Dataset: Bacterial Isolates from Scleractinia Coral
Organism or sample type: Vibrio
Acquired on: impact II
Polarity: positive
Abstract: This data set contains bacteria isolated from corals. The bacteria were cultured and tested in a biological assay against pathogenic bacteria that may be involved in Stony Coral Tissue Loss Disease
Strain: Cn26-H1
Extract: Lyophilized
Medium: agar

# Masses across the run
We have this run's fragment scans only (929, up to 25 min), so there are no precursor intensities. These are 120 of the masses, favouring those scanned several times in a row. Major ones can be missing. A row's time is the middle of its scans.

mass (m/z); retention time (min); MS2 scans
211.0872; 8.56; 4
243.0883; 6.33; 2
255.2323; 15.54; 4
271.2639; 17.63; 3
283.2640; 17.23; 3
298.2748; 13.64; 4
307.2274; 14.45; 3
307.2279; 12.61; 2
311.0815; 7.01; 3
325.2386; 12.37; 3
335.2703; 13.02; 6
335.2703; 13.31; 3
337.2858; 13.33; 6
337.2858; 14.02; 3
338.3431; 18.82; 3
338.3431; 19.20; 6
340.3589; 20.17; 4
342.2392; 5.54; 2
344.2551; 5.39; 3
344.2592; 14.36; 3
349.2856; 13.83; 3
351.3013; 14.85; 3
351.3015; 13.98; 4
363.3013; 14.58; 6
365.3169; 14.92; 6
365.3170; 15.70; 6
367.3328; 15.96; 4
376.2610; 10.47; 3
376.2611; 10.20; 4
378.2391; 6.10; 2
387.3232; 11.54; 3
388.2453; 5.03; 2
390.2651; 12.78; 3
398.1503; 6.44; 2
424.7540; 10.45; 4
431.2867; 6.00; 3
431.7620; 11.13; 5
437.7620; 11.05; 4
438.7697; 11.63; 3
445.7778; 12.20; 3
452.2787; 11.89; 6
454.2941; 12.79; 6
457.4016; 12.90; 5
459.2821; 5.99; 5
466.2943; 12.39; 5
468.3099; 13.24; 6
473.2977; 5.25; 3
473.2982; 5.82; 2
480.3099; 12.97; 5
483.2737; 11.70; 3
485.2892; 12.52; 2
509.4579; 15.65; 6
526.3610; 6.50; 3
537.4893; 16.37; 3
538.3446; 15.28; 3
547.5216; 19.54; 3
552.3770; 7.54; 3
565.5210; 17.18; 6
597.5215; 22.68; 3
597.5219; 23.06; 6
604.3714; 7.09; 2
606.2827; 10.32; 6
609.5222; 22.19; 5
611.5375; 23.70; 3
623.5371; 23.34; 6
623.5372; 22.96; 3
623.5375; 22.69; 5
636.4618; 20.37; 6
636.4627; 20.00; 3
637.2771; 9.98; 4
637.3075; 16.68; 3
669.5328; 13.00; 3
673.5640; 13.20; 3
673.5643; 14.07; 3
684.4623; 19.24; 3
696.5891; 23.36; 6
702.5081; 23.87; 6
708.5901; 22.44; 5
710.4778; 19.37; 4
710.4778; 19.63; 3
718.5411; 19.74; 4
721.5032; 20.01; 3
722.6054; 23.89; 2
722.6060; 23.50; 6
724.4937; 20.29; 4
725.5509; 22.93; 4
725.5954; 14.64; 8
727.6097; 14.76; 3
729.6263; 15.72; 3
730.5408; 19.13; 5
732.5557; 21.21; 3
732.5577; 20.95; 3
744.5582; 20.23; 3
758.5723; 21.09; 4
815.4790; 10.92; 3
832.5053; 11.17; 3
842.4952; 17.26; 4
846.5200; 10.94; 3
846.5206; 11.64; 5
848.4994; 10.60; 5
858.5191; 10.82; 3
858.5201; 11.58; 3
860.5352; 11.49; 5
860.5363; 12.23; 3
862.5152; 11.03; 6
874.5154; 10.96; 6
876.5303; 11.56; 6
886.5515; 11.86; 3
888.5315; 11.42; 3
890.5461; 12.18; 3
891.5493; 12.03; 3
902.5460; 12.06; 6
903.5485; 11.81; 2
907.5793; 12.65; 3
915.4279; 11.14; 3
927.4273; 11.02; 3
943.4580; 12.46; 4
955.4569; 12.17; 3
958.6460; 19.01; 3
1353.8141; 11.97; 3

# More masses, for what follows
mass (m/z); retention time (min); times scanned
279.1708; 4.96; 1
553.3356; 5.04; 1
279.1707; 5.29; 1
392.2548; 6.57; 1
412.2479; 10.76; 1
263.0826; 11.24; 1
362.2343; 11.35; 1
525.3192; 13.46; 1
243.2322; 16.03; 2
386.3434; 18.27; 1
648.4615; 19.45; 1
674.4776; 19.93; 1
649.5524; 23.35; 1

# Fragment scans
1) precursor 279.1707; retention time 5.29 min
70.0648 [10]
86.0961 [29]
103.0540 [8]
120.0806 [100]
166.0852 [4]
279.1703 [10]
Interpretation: Tentatively H-Phe-Leu-OH, CC(C)CC(NC(=O)C(N)Cc1ccccc1)C(=O)O or a related isomer (C15H22N2O3, [M+H]+). Class: Carboxylic acids and derivatives.

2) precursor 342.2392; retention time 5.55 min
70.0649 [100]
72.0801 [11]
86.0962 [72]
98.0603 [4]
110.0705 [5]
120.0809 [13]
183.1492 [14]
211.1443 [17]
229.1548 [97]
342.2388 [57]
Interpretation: Neutral formula C17H31N3O4 ([M+H]+); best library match diprotin A, SMILES CCC(C)C(N)C(=O)N1CCCC1C(=O)NC(C(=O)O)C(C)CC. Isomers are not excluded.

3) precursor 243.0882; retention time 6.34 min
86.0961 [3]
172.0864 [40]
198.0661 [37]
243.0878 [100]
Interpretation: Mass differences fit CH3NO to 198.0661. Likely lumichrome, Cc1cc2nc3[nH]c(=O)[nH]c(=O)c3nc2cc1C or a close isomer (C12H10N4O2, [M+H]+). Class: Pteridines and derivatives.
Ranked candidates for C12H10N4O2 [M+H]+:
- 0.48 lumichrome, Cc1cc2nc3[nH]c(=O)[nH]c(=O)c3nc2cc1C
- 0.04 9,10-dimethylbenzo[g]pteridine-2,4-dione, Cc1cccc2nc3c(=O)[nH]c(=O)nc-3n(C)c12
- 0.48 not listed

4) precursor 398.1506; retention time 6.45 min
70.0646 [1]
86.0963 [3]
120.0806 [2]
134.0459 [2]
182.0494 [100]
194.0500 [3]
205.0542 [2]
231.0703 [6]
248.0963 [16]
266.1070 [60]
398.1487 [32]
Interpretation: Mass differences fit C5H8O4 to 266.1070. [M+H]+ of C16H23N5O5S; best candidate, uncertain: 2-Methylthioribosyl-trans-zeatin, CSc1nc(NCC=C(C)CO)c2ncn(C3OC(CO)C(O)C3O)c2n1.
Ranked candidates for C16H23N5O5S [M+H]+:
- 0.70 2-Methylthioribosyl-trans-zeatin, CSc1nc(NCC=C(C)CO)c2ncn(C3OC(CO)C(O)C3O)c2n1
- 0.30 not listed

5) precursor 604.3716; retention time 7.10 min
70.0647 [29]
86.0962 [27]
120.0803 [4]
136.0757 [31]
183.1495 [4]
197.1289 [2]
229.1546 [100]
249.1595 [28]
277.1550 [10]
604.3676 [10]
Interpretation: Tentatively CCC(C)C(NC(=O)C(N)Cc1ccc(O)cc1)C(=O)NC(C(=O)N1CCCC1C(=O)NC(CC(C)C)C(=O)O)C(C)C or a related isomer (C31H49N5O7, [M+H]+). Class: Polypeptides.
Ranked candidates for C31H49N5O7 [M+H]+:
- 0.10 CCC(C)C(NC(=O)C(N)Cc1ccc(O)cc1)C(=O)NC(C(=O)N1CCCC1C(=O)NC(CC(C)C)C(=O)O)C(C)C
- 0.90 not listed

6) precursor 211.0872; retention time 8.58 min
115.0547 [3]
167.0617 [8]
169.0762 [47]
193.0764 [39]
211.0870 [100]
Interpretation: Mass differences fit H2O to 193.0764, C2H2O to 169.0762. Likely 1-acetyl beta carboline, CC(=O)c1nccc2c1[nH]c1ccccc12 (C13H10N2O, [M+H]+).
Ranked candidates for C13H10N2O [M+H]+:
- 0.74 1-acetyl beta carboline, CC(=O)c1nccc2c1[nH]c1ccccc12
- 0.05 1-(3H-benzo[e]benzimidazol-2-yl)ethanone, CC(=O)c1nc2c(ccc3ccccc32)[nH]1
- 0.21 not listed

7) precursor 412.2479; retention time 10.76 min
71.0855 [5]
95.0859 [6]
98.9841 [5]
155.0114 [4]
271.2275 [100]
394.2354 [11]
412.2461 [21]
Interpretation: Fragments are those of a lysophosphatidylethanolamine. Mass fits LPE 13:0, C18H38NO7P, as [M+H]+.

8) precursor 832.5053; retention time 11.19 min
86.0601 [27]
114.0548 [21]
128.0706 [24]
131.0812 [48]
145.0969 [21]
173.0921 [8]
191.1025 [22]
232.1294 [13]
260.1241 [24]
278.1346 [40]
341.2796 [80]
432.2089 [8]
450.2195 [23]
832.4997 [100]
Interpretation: Likely CCCCCCCCCCCCCC(=O)NC(CCCN(O)C(C)=O)C(=O)NC(CCCN(O)C(C)=O)C(=O)NC(CO)C(=O)NC(CCCN(O)C(C)=O)C(=O)O or a close isomer (C38H69N7O13, [M+H]+).

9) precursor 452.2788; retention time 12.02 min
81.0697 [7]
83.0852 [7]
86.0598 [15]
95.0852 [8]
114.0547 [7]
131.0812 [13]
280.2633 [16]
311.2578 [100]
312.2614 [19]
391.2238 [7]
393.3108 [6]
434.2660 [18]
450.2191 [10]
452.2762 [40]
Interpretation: lysophosphatidylethanolamine; LPE 16:1; C21H42NO7P; [M+H]+. The chain is known only by its carbons and double bonds.

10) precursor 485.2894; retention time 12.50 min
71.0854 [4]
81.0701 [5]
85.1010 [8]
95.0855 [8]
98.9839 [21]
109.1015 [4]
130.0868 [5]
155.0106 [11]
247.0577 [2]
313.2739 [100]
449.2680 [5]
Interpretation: Tentatively the lipid LPG 16:0 (C22H45O9P, [M+H]+).

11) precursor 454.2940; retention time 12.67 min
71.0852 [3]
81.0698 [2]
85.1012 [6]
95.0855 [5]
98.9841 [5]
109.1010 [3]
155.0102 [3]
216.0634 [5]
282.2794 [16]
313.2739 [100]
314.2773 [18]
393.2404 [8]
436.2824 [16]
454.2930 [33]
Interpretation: Lipid: LPE 16:0 (C21H44NO7P, [M+H]+).

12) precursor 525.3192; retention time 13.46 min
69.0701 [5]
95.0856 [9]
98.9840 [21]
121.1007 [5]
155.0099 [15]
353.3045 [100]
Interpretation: Tentatively the lipid LPG 19:1 (C25H49O9P, [M+H]+).

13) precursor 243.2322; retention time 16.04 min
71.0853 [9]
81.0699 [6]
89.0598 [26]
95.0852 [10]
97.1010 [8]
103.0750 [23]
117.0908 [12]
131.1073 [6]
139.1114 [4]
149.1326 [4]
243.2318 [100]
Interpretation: Likely Pentadecanoic acid, CCCCCCCCCCCCCCC(=O)O or a close isomer (C15H30O2, [M+H]+).
Ranked candidates for C15H30O2 [M+H]+:
- 0.38 Pentadecanoic acid, CCCCCCCCCCCCCCC(=O)O
- 0.07 Methyl tetradecanoate, CCCCCCCCCCCCCC(=O)OC
- 0.55 not listed

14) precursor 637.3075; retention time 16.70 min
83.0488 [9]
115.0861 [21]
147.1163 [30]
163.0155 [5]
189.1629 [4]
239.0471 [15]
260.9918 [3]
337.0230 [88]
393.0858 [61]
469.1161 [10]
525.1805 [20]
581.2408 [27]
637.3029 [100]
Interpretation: Mass differences fit C4H8 to 581.2408. [M+H]+ of C33H50O8P2; best candidate, uncertain: CC(C)(C)c1ccc(OP2(=O)OCC3(CO2)COP(=O)(Oc2ccc(C(C)(C)C)cc2C(C)(C)C)OC3)c(C(C)(C)C)c1.
Ranked candidates for C33H50O8P2 [M+H]+:
- 0.63 CC(C)(C)c1ccc(OP2(=O)OCC3(CO2)COP(=O)(Oc2ccc(C(C)(C)C)cc2C(C)(C)C)OC3)c(C(C)(C)C)c1
- 0.37 not listed

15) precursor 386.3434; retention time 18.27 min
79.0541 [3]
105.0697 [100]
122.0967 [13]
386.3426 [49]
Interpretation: Tentatively the lipid FA 18:1 amide of phenethylamine (C26H43NO, [M+H]+).

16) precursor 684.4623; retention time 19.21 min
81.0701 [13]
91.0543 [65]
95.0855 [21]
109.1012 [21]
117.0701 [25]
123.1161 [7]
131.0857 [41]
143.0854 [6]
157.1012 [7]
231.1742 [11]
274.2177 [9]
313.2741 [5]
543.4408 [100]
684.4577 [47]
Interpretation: Lipid: PE 32:4 (C37H66NO8P, [M+H]+). Sum composition; the individual chains are not resolved.

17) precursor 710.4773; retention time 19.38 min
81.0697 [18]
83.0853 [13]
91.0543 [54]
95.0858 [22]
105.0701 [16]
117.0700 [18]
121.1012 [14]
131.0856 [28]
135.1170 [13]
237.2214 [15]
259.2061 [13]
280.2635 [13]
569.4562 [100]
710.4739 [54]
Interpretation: [M+H]+ of PE 34:5, C39H68NO8P (rule-based lipid annotation). Only the total of carbons and double bonds is known.

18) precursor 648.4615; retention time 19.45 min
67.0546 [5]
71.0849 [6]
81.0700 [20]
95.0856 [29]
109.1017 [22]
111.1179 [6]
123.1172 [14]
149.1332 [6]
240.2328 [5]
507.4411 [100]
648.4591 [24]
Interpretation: PE 29:1, C34H66NO8P, [M+H]+; phosphatidylethanolamine by its class-specific fragments.

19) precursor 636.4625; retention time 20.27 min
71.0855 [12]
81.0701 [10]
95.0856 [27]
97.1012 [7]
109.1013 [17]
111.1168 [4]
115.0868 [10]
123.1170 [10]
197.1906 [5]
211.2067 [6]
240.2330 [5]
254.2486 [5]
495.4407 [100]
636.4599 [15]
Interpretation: Lipid: PE 28:0 (C33H66NO8P, [M+H]+). Sum composition; the individual chains are not resolved.

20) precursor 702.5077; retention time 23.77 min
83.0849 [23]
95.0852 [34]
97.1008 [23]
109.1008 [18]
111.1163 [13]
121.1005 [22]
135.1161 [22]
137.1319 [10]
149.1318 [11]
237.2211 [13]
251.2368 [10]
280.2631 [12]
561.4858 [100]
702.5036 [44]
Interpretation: PE 33:2, C38H72NO8P, [M+H]+; phosphatidylethanolamine by its class-specific fragments.

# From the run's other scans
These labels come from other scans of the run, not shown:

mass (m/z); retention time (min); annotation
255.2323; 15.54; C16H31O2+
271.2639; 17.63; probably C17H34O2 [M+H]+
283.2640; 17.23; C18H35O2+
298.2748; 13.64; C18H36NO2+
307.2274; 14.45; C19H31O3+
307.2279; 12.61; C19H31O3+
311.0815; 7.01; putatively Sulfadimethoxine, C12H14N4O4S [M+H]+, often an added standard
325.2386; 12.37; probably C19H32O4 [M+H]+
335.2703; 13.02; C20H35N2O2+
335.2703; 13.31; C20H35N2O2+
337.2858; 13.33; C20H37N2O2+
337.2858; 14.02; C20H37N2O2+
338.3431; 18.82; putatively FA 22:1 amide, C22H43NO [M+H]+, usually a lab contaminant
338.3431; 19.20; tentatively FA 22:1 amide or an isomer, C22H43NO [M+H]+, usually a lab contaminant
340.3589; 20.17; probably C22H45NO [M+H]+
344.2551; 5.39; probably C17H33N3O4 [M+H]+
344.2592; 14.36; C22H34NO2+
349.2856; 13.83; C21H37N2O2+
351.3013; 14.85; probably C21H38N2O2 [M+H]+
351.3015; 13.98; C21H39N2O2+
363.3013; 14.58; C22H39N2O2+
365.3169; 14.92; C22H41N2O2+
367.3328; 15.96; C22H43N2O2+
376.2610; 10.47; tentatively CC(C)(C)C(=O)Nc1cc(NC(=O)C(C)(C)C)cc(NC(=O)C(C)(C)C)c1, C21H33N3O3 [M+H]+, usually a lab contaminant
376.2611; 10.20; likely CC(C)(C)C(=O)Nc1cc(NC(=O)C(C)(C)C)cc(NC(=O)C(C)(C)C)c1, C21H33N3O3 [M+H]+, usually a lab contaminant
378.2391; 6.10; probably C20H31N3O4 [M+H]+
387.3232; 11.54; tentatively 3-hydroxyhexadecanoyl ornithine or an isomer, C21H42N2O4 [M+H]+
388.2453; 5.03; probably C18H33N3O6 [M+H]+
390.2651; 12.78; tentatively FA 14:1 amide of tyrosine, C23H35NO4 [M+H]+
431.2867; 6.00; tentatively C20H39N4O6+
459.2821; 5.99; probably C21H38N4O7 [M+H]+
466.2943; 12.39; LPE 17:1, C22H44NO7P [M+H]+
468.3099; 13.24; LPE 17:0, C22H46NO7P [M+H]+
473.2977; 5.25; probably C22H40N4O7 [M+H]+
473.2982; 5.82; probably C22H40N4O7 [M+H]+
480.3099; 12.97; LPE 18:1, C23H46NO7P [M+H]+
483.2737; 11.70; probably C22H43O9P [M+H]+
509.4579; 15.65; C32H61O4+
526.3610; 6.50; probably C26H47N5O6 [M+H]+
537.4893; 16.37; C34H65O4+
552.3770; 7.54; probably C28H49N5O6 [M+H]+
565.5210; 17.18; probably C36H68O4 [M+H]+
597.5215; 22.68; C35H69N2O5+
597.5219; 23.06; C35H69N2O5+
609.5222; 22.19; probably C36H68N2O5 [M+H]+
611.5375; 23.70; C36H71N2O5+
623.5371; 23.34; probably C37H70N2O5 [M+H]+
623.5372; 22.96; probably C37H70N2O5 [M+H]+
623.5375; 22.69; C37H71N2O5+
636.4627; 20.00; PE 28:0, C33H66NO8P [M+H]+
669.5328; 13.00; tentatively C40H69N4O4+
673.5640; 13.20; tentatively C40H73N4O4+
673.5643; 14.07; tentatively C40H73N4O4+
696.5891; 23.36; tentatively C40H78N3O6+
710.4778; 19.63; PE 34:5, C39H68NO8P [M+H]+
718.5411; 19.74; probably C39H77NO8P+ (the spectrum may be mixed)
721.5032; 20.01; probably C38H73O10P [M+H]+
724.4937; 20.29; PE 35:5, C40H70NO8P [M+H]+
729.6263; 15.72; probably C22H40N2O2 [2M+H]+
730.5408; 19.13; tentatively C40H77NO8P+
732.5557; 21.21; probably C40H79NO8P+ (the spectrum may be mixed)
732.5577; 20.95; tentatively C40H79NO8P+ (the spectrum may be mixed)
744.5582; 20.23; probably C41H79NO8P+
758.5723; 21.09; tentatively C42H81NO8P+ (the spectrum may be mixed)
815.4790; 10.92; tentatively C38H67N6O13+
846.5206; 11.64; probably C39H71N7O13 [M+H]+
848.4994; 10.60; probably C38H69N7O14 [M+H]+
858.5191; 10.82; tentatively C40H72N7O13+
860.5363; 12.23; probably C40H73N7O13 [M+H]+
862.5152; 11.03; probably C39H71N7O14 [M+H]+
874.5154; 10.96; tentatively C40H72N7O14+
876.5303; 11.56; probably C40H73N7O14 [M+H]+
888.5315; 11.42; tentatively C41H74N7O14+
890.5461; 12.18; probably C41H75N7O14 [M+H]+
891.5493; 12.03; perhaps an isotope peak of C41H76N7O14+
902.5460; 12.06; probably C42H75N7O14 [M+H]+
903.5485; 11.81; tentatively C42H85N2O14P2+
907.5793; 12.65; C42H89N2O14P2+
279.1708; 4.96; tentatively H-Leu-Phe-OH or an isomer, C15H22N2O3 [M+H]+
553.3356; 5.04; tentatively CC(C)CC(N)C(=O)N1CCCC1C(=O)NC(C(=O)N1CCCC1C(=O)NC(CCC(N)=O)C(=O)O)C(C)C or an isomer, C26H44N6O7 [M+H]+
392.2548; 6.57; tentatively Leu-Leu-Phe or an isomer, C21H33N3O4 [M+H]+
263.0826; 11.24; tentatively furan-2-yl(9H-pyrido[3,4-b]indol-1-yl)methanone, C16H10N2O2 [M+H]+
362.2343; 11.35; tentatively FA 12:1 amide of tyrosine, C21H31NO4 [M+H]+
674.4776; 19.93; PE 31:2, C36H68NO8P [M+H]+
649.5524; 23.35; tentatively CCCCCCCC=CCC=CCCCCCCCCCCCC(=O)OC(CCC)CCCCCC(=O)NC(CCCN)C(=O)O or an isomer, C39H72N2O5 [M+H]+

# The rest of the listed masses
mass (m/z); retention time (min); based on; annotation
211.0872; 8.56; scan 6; likely 1-acetyl beta carboline, C13H10N2O [M+H]+
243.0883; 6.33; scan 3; likely lumichrome or an isomer, C12H10N4O2 [M+H]+
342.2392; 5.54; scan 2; putatively diprotin A or an isomer, C17H31N3O4 [M+H]+
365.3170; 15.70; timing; probably [M+H]+ of the molecule that gives 729.6263 (C22H40N2O2)
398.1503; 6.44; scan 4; tentatively 2-Methylthioribosyl-trans-zeatin, C16H23N5O5S [M+H]+
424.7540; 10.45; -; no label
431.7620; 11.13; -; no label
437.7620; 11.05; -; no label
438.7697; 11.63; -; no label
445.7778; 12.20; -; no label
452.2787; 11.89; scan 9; LPE 16:1, C21H42NO7P [M+H]+
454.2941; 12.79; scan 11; LPE 16:0, C21H44NO7P [M+H]+
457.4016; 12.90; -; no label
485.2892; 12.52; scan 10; tentatively LPG 16:0, C22H45O9P [M+H]+
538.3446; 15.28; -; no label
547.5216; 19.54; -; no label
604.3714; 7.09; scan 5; tentatively CCC(C)C(NC(=O)C(N)Cc1ccc(O)cc1)C(=O)NC(C(=O)N1CCCC1C(=O)NC(CC(C)C)C(=O)O)C(C)C or an isomer, C31H49N5O7 [M+H]+
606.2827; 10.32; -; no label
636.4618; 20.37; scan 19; PE 28:0, C33H66NO8P [M+H]+
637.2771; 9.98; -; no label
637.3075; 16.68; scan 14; tentatively CC(C)(C)c1ccc(OP2(=O)OCC3(CO2)COP(=O)(Oc2ccc(C(C)(C)C)cc2C(C)(C)C)OC3)c(C(C)(C)C)c1, C33H50O8P2 [M+H]+, usually a lab contaminant
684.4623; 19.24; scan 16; PE 32:4, C37H66NO8P [M+H]+
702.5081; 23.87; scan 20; PE 33:2, C38H72NO8P [M+H]+
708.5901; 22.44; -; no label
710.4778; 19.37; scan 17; PE 34:5, C39H68NO8P [M+H]+
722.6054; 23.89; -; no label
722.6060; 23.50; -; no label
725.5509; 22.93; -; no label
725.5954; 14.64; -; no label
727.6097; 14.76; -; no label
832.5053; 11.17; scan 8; likely CCCCCCCCCCCCCC(=O)NC(CCCN(O)C(C)=O)C(=O)NC(CCCN(O)C(C)=O)C(=O)NC(CO)C(=O)NC(CCCN(O)C(C)=O)C(=O)O or an isomer, C38H69N7O13 [M+H]+
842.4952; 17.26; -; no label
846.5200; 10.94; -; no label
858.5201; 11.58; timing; probably [M+H-H2O]+ of the molecule that gives 876.5303 (C40H73N7O14)
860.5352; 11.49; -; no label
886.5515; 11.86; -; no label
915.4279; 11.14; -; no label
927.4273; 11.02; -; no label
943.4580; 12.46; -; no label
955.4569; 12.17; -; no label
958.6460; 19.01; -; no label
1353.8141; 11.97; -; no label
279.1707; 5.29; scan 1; tentatively H-Phe-Leu-OH or an isomer, C15H22N2O3 [M+H]+
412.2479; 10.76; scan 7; LPE 13:0, C18H38NO7P [M+H]+
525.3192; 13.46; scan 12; tentatively LPG 19:1, C25H49O9P [M+H]+
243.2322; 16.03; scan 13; likely Pentadecanoic acid or an isomer, C15H30O2 [M+H]+
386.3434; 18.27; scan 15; tentatively FA 18:1 amide of phenethylamine, C26H43NO [M+H]+
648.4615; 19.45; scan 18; PE 29:1, C34H66NO8P [M+H]+

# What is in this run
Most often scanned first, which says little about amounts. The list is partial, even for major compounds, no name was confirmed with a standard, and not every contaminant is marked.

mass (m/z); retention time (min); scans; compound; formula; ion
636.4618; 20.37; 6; PE 28:0; C33H66NO8P; [M+H]+
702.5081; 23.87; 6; PE 33:2; C38H72NO8P; [M+H]+
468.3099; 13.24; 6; LPE 17:0; C22H46NO7P; [M+H]+
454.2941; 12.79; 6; LPE 16:0; C21H44NO7P; [M+H]+
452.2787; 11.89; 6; LPE 16:1; C21H42NO7P; [M+H]+
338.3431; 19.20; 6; tentatively FA 22:1 amide or an isomer, usually a lab contaminant; C22H43NO; [M+H]+
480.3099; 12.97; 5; LPE 18:1; C23H46NO7P; [M+H]+
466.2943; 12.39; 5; LPE 17:1; C22H44NO7P; [M+H]+
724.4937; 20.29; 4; PE 35:5; C40H70NO8P; [M+H]+
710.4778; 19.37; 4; PE 34:5; C39H68NO8P; [M+H]+
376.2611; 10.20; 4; likely CC(C)(C)C(=O)Nc1cc(NC(=O)C(C)(C)C)cc(NC(=O)C(C)(C)C)c1, usually a lab contaminant; C21H33N3O3; [M+H]+
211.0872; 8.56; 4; likely 1-acetyl beta carboline; C13H10N2O; [M+H]+
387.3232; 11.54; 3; tentatively 3-hydroxyhexadecanoyl ornithine or an isomer; C21H42N2O4; [M+H]+
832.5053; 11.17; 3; likely CCCCCCCCCCCCCC(=O)NC(CCCN(O)C(C)=O)C(=O)NC(CCCN(O)C(C)=O)C(=O)NC(CO)C(=O)NC(CCCN(O)C(C)=O)C(=O)O or an isomer; C38H69N7O13; [M+H]+
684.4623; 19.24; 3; PE 32:4; C37H66NO8P; [M+H]+
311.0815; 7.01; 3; putatively Sulfadimethoxine, often an added standard; C12H14N4O4S; [M+H]+
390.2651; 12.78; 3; tentatively FA 14:1 amide of tyrosine; C23H35NO4; [M+H]+
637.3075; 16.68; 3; tentatively CC(C)(C)c1ccc(OP2(=O)OCC3(CO2)COP(=O)(Oc2ccc(C(C)(C)C)cc2C(C)(C)C)OC3)c(C(C)(C)C)c1, usually a lab contaminant; C33H50O8P2; [M+H]+
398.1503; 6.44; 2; tentatively 2-Methylthioribosyl-trans-zeatin; C16H23N5O5S; [M+H]+
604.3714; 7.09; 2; tentatively CCC(C)C(NC(=O)C(N)Cc1ccc(O)cc1)C(=O)NC(C(=O)N1CCCC1C(=O)NC(CC(C)C)C(=O)O)C(C)C or an isomer; C31H49N5O7; [M+H]+
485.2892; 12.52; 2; tentatively LPG 16:0; C22H45O9P; [M+H]+
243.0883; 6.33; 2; likely lumichrome or an isomer; C12H10N4O2; [M+H]+
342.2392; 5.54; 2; putatively diprotin A or an isomer; C17H31N3O4; [M+H]+
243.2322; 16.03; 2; likely Pentadecanoic acid or an isomer; C15H30O2; [M+H]+
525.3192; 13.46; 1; tentatively LPG 19:1; C25H49O9P; [M+H]+
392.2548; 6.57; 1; tentatively Leu-Leu-Phe or an isomer; C21H33N3O4; [M+H]+
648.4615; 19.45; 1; PE 29:1; C34H66NO8P; [M+H]+
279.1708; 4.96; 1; tentatively H-Leu-Phe-OH or an isomer; C15H22N2O3; [M+H]+
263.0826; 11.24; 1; tentatively furan-2-yl(9H-pyrido[3,4-b]indol-1-yl)methanone; C16H10N2O2; [M+H]+
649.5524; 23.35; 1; tentatively CCCCCCCC=CCC=CCCCCCCCCCCCC(=O)OC(CCC)CCCCCC(=O)NC(CCCN)C(=O)O or an isomer; C39H72N2O5; [M+H]+
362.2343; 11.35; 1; tentatively FA 12:1 amide of tyrosine; C21H31NO4; [M+H]+
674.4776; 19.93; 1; PE 31:2; C36H68NO8P; [M+H]+
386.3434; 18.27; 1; tentatively FA 18:1 amide of phenethylamine; C26H43NO; [M+H]+
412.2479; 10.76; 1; LPE 13:0; C18H38NO7P; [M+H]+
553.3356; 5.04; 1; tentatively CC(C)CC(N)C(=O)N1CCCC1C(=O)NC(C(=O)N1CCCC1C(=O)NC(CCC(N)=O)C(=O)O)C(C)C or an isomer; C26H44N6O7; [M+H]+
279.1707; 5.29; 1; tentatively H-Phe-Leu-OH or an isomer; C15H22N2O3; [M+H]+